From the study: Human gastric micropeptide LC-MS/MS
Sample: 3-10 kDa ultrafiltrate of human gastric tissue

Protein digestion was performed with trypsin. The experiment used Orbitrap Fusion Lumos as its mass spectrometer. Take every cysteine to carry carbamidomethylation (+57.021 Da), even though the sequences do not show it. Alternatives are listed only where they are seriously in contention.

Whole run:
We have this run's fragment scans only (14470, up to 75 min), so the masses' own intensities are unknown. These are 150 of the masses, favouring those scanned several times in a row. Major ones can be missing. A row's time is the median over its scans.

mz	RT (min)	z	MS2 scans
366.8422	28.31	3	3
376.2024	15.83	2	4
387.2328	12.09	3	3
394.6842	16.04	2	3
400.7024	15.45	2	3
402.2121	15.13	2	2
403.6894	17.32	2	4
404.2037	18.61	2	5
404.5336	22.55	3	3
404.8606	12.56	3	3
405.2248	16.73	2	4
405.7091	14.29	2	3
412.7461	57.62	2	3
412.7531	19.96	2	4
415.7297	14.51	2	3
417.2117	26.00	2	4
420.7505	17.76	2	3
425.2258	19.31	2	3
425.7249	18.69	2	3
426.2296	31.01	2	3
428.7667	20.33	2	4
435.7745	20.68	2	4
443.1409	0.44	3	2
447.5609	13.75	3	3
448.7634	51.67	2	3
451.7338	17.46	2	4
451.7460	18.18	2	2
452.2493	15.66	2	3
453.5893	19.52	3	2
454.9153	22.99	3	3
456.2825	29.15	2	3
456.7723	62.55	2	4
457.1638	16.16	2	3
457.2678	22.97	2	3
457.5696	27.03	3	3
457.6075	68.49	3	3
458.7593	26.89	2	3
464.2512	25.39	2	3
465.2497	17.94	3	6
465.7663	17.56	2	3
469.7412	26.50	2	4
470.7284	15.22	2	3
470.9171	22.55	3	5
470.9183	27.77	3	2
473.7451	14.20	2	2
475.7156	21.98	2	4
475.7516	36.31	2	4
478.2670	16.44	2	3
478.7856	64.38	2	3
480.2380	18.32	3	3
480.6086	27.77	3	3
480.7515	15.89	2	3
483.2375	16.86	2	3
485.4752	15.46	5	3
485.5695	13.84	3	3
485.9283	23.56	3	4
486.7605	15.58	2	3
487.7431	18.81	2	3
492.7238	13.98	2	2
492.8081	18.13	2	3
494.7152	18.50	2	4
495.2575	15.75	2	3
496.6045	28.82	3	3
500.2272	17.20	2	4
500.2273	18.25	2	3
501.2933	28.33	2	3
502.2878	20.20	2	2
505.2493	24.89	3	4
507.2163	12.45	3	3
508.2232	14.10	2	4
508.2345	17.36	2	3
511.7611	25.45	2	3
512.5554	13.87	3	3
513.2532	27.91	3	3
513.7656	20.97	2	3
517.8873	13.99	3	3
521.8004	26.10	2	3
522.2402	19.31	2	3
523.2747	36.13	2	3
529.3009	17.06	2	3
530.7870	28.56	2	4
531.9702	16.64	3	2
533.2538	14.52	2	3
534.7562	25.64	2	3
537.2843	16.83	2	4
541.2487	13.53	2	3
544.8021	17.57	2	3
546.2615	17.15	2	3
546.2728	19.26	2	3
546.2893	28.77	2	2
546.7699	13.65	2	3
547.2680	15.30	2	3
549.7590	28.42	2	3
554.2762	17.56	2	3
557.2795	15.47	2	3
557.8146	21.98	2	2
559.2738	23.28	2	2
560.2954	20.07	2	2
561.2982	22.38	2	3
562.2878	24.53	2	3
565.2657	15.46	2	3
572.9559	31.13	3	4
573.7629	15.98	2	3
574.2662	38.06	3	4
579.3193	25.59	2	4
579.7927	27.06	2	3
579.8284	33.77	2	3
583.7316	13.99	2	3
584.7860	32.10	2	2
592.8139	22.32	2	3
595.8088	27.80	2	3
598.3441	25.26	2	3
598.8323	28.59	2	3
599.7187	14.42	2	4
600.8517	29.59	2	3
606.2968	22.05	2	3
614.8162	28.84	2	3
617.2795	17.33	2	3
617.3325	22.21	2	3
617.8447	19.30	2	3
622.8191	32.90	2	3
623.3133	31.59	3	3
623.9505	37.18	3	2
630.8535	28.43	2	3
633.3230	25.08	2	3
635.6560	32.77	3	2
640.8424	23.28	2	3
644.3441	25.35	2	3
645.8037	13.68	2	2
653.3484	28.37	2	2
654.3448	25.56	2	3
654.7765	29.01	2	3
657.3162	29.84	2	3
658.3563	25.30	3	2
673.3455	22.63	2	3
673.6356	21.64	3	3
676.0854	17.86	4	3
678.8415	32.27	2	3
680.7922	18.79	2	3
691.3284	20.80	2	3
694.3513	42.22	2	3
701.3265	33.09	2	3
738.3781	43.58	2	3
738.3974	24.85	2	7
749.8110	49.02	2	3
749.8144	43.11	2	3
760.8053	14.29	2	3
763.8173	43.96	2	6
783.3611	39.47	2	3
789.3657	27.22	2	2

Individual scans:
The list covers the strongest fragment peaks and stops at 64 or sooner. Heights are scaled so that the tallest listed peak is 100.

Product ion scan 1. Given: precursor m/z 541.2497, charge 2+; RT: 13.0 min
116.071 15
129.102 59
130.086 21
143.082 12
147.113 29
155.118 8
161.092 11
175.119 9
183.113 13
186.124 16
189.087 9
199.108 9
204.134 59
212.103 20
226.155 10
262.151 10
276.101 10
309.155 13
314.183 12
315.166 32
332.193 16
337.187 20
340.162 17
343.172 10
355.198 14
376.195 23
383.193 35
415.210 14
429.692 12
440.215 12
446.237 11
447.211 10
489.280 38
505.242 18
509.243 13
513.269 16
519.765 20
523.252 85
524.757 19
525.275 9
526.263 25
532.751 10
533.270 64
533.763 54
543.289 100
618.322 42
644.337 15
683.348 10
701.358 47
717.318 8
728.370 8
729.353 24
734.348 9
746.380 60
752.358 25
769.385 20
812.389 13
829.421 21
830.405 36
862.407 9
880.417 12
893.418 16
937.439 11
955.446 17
Top hit: STM[+15.9949]QELNSR, 0.99
Source protein: Keratin, type I cytoskeletal 9 (KRT9, P35527) (or a close relative), a common contaminant
Peak labels:
161.09  a2
175.12  y1
189.09  b2
262.15  y2
376.20  y3
415.21  y7-CH4SO++
447.21  y7++
489.28  y4
618.32  y5
728.37  y6-H2O
729.35  y6-NH3
746.38  y6
829.42  y7-CH4SO
893.42  y7

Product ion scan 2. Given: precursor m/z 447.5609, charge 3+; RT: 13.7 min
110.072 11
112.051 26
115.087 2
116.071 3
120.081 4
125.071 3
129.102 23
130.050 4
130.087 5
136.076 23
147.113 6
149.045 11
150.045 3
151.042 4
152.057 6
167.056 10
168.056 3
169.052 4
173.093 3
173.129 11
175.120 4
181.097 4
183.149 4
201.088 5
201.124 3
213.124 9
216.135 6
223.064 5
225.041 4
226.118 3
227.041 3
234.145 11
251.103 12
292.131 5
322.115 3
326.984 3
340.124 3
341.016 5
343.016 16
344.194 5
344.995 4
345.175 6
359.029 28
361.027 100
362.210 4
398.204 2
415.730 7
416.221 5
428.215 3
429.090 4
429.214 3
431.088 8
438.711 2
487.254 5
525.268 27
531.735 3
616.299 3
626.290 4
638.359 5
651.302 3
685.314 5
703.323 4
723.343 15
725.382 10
Top hit: SKAEAESLYQSK, 0.99
Source protein: Keratin, type II cytoskeletal 1 (KRT1, P04264) (or a close relative), a common contaminant
Peak labels:
129.10  y1-H2O
130.09  y1-NH3
136.08  Y immonium
147.11  y1
173.09  y3-NH3++
216.14  b2
234.15  y2
344.19  y3-H2O
345.18  y3-NH3
362.21  y3
398.20  b4-H2O
416.22  b4
487.25  b5
525.27  y4
616.30  b6
638.36  y5
685.31  b7-H2O
703.32  b7
725.38  y6

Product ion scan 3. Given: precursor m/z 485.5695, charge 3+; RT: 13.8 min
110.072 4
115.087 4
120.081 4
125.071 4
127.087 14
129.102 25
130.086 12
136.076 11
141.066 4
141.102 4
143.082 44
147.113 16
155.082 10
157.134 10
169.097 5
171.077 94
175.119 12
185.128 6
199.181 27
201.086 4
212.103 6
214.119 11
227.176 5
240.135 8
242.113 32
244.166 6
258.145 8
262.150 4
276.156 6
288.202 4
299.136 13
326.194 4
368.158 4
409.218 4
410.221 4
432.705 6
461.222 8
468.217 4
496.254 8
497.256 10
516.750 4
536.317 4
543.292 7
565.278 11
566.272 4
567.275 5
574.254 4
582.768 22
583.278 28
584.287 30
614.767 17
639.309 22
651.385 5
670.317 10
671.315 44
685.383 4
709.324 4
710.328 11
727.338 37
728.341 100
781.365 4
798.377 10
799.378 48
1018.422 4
Top hit: ILNEM[+15.9949]RDQYEK, 0.99
Source protein: Keratin, type I cytoskeletal 14 (KRT14, P02533) (or a close relative), a common contaminant
Peak labels:
129.10  y1-H2O
130.09  y1-NH3
136.08  Y immonium
147.11  y1
199.18  a2
227.18  b2
258.15  y2-H2O
276.16  y2
567.28  y4
582.77  y9-CH4SO++
614.77  y9++
639.31  y10-CH4SO++
671.32  y10++

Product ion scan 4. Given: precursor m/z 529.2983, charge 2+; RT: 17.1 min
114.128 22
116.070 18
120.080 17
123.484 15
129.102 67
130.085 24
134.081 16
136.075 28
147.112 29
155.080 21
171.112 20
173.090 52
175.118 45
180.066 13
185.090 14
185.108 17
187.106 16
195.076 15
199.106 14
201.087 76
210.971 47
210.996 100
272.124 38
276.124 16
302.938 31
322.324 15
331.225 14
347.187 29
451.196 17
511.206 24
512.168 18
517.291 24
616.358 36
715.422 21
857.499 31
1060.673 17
Top hit: AEAAVVAVAEK, 0.99
Source protein: Selenoprotein H (SELENOH, Q8IZQ5)
Peak labels:
129.10  y1-H2O
130.09  y1-NH3
147.11  y1
173.09  a2
201.09  b2
272.12  b3
347.19  y3
517.29  y5
616.36  y6
715.42  y7
857.50  y9

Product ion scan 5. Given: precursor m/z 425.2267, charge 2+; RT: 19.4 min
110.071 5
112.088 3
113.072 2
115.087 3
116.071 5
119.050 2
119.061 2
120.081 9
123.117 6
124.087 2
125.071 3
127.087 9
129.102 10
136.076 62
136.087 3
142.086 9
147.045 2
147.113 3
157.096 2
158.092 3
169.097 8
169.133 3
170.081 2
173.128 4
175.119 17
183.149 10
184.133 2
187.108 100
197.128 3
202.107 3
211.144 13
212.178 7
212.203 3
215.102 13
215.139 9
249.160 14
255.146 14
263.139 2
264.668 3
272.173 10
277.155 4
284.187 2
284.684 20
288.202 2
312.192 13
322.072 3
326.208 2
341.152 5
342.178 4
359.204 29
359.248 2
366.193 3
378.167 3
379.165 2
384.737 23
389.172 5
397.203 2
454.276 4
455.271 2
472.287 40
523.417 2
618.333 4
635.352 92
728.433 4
Top hit: DVYLSPR, 0.98
Source protein: RNA-binding motif protein, X chromosome (RBMX, P38159) (or a close relative)
Peak labels:
112.09  R-NH3 immonium
136.08  Y immonium
158.09  y1-NH3
175.12  y1
187.11  a2
215.10  b2
249.16  int YL-CO
255.15  y2-NH3
263.14  int VY
272.17  y2
277.16  int YL
342.18  y3-NH3
359.20  y3
378.17  b3
454.28  y4-H2O
472.29  y4
635.35  y5

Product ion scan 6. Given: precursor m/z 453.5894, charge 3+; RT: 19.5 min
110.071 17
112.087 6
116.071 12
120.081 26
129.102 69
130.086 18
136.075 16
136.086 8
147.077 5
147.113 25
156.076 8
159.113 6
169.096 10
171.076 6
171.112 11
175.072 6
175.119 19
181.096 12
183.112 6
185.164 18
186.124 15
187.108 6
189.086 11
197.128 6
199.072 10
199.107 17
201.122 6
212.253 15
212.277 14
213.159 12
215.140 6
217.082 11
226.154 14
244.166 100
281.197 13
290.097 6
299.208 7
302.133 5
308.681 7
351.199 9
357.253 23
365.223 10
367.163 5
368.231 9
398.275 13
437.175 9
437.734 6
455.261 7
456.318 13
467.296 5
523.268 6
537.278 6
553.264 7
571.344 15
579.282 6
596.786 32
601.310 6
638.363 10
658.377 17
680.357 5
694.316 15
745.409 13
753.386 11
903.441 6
Top hit: GKLVSESSDVLPK, 0.99
Source protein: Keratin, type II cytoskeletal 8 (KRT8, P05787) (or a close relative)
Peak labels:
129.10  y1-H2O
130.09  y1-NH3
147.11  y1
169.10  b2-NH3
186.12  b2
226.15  y2-H2O
244.17  y2
281.20  b3-H2O
290.10  int SSD
299.21  b3
302.13  int SDV
357.25  y3
398.28  b4
437.73  y8++
456.32  y4
467.30  b5-H2O
571.34  y5
658.38  y6
745.41  y7
903.44  b9

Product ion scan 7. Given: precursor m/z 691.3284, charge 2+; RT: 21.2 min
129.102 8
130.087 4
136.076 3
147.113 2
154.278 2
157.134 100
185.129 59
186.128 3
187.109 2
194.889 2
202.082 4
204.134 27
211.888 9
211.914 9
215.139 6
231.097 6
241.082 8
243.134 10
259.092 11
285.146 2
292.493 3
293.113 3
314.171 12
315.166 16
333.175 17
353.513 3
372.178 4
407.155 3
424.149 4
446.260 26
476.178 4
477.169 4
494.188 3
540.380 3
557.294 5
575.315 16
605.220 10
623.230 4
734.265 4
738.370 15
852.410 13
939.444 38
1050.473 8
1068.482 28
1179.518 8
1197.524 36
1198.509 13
Top hit: ALEESNYELEGK, 0.99
Source protein: Keratin, type I cytoskeletal 10 (KRT10, P13645) (or a close relative), a common contaminant
Peak labels:
129.10  y1-H2O
130.09  y1-NH3
136.08  Y immonium
147.11  y1
157.13  a2
185.13  b2
187.11  y2-NH3
202.08  int SN
204.13  y2
215.14  int LE-CO
231.10  int EE-CO
241.08  int EE-H2O
243.13  int LE
259.09  int EE
293.11  int YE
314.17  b3
315.17  y3-H2O
333.18  y3
372.18  int LEE
407.16  int NYE
446.26  y4
494.19  int ESNY
557.29  y5-H2O
738.37  y6
852.41  y7
939.44  y8
1050.47  y9-H2O
1068.48  y9
1179.52  y10-H2O
1197.52  y10

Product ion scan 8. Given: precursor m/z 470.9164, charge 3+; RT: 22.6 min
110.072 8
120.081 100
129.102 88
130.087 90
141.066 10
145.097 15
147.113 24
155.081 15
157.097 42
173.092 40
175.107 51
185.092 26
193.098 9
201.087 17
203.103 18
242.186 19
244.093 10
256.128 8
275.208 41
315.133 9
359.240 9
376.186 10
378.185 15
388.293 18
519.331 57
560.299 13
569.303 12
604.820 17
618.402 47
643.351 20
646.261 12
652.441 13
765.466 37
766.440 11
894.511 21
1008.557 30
Top hit: TTAENEFVMLKK, 0.99
Source protein: Keratin, type II cytoskeletal 5 (KRT5, P13647) (or a close relative), a common contaminant
Peak labels:
120.08  F immonium
129.10  y1-H2O
130.09  y1-NH3
145.10  int TA-CO
147.11  y1
155.08  int TA-H2O
173.09  int TA
175.11  a2
185.09  b2-H2O
201.09  int AE
203.10  b2
242.19  int LK
244.09  int EN
256.13  b3-H2O
275.21  y2
315.13  int AEN
376.19  int EFV
378.19  int FVM
388.29  y3
519.33  y4
560.30  y9-H2O++
569.30  y9++
604.82  y10++
618.40  y5
646.26  b6
765.47  y6
894.51  y7
1008.56  y8

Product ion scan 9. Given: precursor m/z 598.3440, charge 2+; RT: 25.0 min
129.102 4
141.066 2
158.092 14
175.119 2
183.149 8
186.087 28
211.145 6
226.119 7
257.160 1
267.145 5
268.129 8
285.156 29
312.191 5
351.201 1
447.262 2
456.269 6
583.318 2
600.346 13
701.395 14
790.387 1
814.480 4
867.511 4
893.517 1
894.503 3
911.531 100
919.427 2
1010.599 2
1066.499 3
Top hit: NAVPITPTLNR, 0.99
Source protein: Alpha-S2-casein (CSN1S2, P02663, Bos taurus), a common contaminant
Peak labels:
158.09  a2
175.12  y1
183.15  int PI-CO
186.09  b2
211.15  int PI
257.16  a3
267.15  b3-H2O
268.13  b3-NH3
285.16  b3
312.19  int PIT
351.20  y6++
447.26  y8-H2O++
456.27  y8++
583.32  y5-NH3
600.35  y5
701.40  y6
814.48  y7
893.52  y8-H2O
894.50  y8-NH3
911.53  y8
1010.60  y9

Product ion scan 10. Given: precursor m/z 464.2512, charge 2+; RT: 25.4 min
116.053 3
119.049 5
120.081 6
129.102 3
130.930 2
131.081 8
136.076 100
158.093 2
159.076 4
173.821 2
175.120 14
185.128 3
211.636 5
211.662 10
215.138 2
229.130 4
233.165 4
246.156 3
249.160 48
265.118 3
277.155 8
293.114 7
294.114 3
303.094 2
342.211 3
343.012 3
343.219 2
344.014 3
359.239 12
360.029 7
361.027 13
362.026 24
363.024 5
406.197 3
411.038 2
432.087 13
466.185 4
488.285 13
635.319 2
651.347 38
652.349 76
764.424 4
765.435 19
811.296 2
Top hit: YLYEIAR, 0.99
Source protein: Albumin (ALB, P02768)
Peak labels:
136.08  Y immonium
158.09  y1-NH3
175.12  y1
185.13  int IA
229.13  y2-NH3
246.16  y2
249.16  a2
265.12  int YE-CO
277.16  b2
293.11  int YE
342.21  y3-NH3
359.24  y3
406.20  int LYE
488.29  y4
651.35  y5
764.42  y6

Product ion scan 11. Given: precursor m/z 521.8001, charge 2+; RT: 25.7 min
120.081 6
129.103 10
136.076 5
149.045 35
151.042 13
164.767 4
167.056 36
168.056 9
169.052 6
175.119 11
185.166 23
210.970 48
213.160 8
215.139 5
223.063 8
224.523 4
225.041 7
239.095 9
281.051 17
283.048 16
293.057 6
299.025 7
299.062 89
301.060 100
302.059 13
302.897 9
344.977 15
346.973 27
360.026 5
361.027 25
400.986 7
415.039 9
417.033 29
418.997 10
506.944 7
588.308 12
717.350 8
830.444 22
Top hit: VILEIDNAR, 0.90
Source protein: Keratin, type I cytoskeletal 13 (KRT13, P13646) (or a close relative), a common contaminant
Peak labels:
175.12  y1
185.17  a2
213.16  b2
588.31  y5
717.35  y6
830.44  y7

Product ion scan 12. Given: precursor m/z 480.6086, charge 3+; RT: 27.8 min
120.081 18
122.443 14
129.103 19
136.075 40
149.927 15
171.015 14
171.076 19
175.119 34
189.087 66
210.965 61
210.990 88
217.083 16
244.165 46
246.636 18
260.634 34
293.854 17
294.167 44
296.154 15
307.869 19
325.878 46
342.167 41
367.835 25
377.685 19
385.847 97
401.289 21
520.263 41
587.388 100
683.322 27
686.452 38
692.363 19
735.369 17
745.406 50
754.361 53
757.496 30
Top hit: RHPEYAVSVLLR, 0.99
Source protein: Albumin (ALB, P02769, Bos taurus), a common contaminant
Peak labels:
136.08  Y immonium
175.12  y1
260.63  b4++
294.17  b2
342.17  b5++
377.69  b6++
401.29  y3
520.26  b4
587.39  y5
683.32  b5
686.45  y6
754.36  b6
757.50  y7

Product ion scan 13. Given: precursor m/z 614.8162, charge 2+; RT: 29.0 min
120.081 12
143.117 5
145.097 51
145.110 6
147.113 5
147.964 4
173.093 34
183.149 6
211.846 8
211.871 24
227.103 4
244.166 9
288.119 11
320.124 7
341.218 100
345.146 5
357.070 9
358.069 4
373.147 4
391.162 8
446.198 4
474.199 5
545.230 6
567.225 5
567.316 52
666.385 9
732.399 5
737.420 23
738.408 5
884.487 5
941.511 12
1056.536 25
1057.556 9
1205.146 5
Top hit: TADGFAVPEPPK, 0.99
Source protein: ATP-dependent RNA helicase DDX42 (DDX42, Q86XP3)
Peak labels:
120.08  F immonium
145.10  a2
147.11  y1
173.09  b2
227.10  int PE
244.17  y2
288.12  b3
320.12  int DGF
341.22  y3
345.15  b4
391.16  int ADGF
474.20  b5-H2O
545.23  b6-H2O
567.32  y5
666.39  y6
737.42  y7
884.49  y8
941.51  y9
1056.54  y10

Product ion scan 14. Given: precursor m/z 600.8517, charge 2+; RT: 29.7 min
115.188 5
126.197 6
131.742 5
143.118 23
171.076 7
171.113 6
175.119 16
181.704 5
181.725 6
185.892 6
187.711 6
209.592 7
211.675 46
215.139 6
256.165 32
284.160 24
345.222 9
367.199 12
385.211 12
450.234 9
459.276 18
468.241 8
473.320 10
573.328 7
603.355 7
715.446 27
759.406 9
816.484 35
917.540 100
Top hit: [+42.0106]-AGITTIEAVKR, 0.99
Source protein: Isoform 2 of Tropomyosin alpha-3 chain (TPM3, P06753-2) (or a close relative)
Peak labels:
143.12  int GI-CO
171.08  b2
171.11  int GI
175.12  y1
215.14  int IT
256.17  a3
284.16  b3
367.20  b4-H2O
385.21  b4
459.28  y8++
468.24  b5-H2O
473.32  y4
715.45  y6
816.48  y7
917.54  y8

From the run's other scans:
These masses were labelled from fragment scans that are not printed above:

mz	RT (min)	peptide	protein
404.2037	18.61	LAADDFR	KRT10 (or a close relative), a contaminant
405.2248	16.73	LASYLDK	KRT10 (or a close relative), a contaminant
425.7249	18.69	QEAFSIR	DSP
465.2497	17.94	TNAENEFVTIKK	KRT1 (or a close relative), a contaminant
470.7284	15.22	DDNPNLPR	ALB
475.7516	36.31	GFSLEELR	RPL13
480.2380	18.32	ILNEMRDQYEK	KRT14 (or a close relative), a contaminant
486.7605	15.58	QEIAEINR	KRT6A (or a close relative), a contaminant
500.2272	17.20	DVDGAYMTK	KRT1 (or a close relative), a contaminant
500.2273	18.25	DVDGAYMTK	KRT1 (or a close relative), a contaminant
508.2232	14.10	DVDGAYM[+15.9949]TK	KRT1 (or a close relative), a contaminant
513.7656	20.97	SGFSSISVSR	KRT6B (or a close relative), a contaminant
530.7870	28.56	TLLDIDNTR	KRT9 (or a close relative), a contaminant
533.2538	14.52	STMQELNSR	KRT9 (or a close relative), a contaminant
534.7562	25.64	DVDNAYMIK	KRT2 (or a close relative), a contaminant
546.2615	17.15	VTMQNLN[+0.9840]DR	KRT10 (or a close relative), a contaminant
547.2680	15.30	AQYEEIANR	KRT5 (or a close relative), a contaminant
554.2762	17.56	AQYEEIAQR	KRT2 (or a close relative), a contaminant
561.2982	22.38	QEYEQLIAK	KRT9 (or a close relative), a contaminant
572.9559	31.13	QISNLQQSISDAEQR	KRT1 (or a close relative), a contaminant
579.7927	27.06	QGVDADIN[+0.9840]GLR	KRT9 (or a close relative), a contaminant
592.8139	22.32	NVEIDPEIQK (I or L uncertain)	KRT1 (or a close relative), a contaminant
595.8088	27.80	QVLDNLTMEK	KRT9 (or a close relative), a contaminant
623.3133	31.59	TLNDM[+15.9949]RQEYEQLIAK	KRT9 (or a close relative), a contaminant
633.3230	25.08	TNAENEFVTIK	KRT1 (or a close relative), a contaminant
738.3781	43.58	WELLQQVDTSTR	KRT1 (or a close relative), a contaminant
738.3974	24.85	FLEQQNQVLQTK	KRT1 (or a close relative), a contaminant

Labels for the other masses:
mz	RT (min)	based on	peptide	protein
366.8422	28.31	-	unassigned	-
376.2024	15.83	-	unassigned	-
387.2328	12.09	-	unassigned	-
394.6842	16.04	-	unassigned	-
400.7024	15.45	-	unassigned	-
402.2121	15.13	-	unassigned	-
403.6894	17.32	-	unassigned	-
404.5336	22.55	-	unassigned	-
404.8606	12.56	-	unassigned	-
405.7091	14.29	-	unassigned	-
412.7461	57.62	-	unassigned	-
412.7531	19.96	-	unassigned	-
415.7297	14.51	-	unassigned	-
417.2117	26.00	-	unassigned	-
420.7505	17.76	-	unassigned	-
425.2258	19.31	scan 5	DVYLSPR	RBMX (or a close relative)
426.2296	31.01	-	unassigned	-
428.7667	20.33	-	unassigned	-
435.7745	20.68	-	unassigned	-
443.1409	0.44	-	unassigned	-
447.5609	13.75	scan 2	SKAEAESLYQSK	KRT1 (or a close relative), a contaminant
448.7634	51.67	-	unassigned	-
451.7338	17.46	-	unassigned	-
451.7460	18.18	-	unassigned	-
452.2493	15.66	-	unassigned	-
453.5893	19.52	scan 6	GKLVSESSDVLPK	KRT8 (or a close relative)
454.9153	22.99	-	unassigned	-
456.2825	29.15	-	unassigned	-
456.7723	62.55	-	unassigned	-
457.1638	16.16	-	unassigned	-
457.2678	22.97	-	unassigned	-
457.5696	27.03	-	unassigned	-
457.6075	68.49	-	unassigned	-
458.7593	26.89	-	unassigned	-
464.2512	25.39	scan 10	YLYEIAR	ALB
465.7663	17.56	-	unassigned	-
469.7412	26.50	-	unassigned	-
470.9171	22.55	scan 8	TTAENEFVMLKK	KRT5 (or a close relative), a contaminant
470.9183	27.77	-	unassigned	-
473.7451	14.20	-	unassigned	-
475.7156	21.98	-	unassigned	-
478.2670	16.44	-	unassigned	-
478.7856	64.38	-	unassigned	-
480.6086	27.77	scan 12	RHPEYAVSVLLR	ALB of Bos taurus, a contaminant
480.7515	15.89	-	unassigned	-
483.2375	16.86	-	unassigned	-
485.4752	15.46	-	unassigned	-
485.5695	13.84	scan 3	ILNEM[+15.9949]RDQYEK	KRT14 (or a close relative), a contaminant
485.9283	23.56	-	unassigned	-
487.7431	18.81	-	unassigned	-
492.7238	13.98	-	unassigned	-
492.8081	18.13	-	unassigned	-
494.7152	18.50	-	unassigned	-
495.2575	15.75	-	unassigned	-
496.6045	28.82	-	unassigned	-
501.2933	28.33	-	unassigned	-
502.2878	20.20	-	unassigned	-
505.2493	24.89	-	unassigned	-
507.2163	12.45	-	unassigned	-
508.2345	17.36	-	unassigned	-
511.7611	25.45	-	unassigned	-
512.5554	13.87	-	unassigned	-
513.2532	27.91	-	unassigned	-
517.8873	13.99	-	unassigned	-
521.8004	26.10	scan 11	VILEIDNAR	KRT13 (or a close relative), a contaminant
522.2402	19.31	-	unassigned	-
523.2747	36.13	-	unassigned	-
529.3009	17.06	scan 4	AEAAVVAVAEK	SELENOH
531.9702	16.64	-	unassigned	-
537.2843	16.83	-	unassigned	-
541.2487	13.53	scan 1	STM[+15.9949]QELNSR	KRT9 (or a close relative), a contaminant
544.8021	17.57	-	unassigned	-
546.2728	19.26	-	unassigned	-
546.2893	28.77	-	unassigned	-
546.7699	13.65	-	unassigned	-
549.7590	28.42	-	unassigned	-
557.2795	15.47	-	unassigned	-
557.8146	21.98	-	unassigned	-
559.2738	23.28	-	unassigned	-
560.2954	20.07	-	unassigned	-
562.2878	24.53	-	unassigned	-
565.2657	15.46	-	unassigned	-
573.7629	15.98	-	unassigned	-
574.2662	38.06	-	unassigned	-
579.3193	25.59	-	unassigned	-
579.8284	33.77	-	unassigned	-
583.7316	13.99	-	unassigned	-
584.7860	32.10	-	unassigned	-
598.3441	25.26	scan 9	NAVPITPTLNR	CSN1S2 of Bos taurus, a contaminant
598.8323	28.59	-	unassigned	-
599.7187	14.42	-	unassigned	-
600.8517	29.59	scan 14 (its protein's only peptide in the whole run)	[+42.0106]-AGITTIEAVKR	TPM3 (or a close relative) (rests on one peptide)
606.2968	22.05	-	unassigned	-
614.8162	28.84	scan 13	TADGFAVPEPPK	DDX42
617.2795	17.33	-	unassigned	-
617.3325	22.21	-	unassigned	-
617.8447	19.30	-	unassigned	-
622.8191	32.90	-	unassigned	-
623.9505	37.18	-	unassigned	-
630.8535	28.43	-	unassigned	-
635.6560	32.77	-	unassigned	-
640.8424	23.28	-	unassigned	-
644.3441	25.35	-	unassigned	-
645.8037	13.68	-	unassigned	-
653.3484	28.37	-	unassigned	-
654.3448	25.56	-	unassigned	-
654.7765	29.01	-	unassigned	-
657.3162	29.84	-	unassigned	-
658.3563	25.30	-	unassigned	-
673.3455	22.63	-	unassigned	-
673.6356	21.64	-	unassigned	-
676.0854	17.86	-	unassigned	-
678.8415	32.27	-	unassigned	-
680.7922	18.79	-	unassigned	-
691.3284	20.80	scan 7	ALEESNYELEGK	KRT10 (or a close relative), a contaminant
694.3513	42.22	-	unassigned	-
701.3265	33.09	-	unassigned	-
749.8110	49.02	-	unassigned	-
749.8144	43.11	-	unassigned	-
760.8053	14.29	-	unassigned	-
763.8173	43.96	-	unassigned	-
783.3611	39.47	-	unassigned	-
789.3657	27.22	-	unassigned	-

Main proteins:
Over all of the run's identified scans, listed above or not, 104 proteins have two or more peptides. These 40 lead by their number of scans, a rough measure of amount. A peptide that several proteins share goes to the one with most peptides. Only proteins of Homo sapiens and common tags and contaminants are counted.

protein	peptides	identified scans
Keratin, type II cytoskeletal 1 (KRT1, P04264), a common contaminant	28	88
Keratin, type II cytoskeletal 8 (KRT8, P05787)	9	69
Keratin, type I cytoskeletal 10 (KRT10, P13645), a common contaminant	21	52
Keratin, type I cytoskeletal 9 (KRT9, P35527), a common contaminant	19	49
Keratin, type II cytoskeletal 2 epidermal (KRT2, P35908), a common contaminant	20	33
Keratin, type II cytoskeletal 5 (KRT5, P13647), a common contaminant	17	24
Keratin, type I cytoskeletal 14 (KRT14, P02533), a common contaminant	15	22
Ubiquitin-ribosomal protein eL40 fusion protein (UBA52, P62987) (or a close relative)	6	20
Trypsin (P00761, Sus scrofa), a common contaminant	2	20
Hornerin (HRNR, Q86YZ3), a common contaminant	13	19
Desmoplakin (DSP, P15924)	15	18
Keratin, type I cytoskeletal 16 (KRT16, P08779), a common contaminant	8	11
Keratin, type II cytoskeletal 6A (KRT6A, P02538), a common contaminant	8	10
Keratin, type I cytoskeletal 13 (KRT13, P13646), a common contaminant	8	10
Ribosome-binding protein 1 (RRBP1, Q9P2E9)	7	10
Translation machinery-associated protein 7 (TMA7, Q9Y2S6)	6	10
Albumin (ALB, P02769, Bos taurus), a common contaminant	7	9
Keratin, type I cytoskeletal 18 (KRT18, P05783)	4	9
Junction plakoglobin (JUP, P14923)	7	8
Src substrate cortactin (CTTN, Q14247)	7	8
RNA-binding motif protein, X chromosome (RBMX, P38159)	5	8
Alpha-S2-casein (CSN1S2, P02663, Bos taurus), a common contaminant	4	8
Microtubule-associated protein 4 (MAP4, P27816)	6	7
Albumin (ALB, P02768)	4	7
Cytochrome c (CYCS, P99999)	6	6
Isoform 5 of Calpastatin (CAST, P20810-5)	6	6
Actin, cytoplasmic 2 (ACTG1, P63261) (or a close relative)	5	6
THO complex subunit 2 (THOC2, Q8NI27)	5	6
Thymosin beta-4 (TMSB4X, P62328)	4	6
Small EDRK-rich factor 2 (SERF2, P84101)	4	6
LIM and SH3 domain protein 1 (LASP1, Q14847)	5	5
Beta-lactoglobulin (LGB, P02754, Bos taurus), a common contaminant	4	5
ATP-dependent RNA helicase DDX42 (DDX42, Q86XP3)	3	5
Eukaryotic translation initiation factor 4B (EIF4B, P23588)	4	4
Sister chromatid cohesion protein PDS5 homolog A (PDS5A, Q29RF7)	3	4
Small ubiquitin-related modifier 2 (SUMO2, P61956)	3	4
Keratin, type II cytoskeletal 4 (KRT4, P19013), a common contaminant	3	4
Filaggrin-2 (FLG2, Q5D862), a common contaminant	3	4
Splicing factor C9orf78 (C9orf78, Q9NZ63)	3	4
Histone H1.4 (H1-4, P10412) (or a close relative)	2	4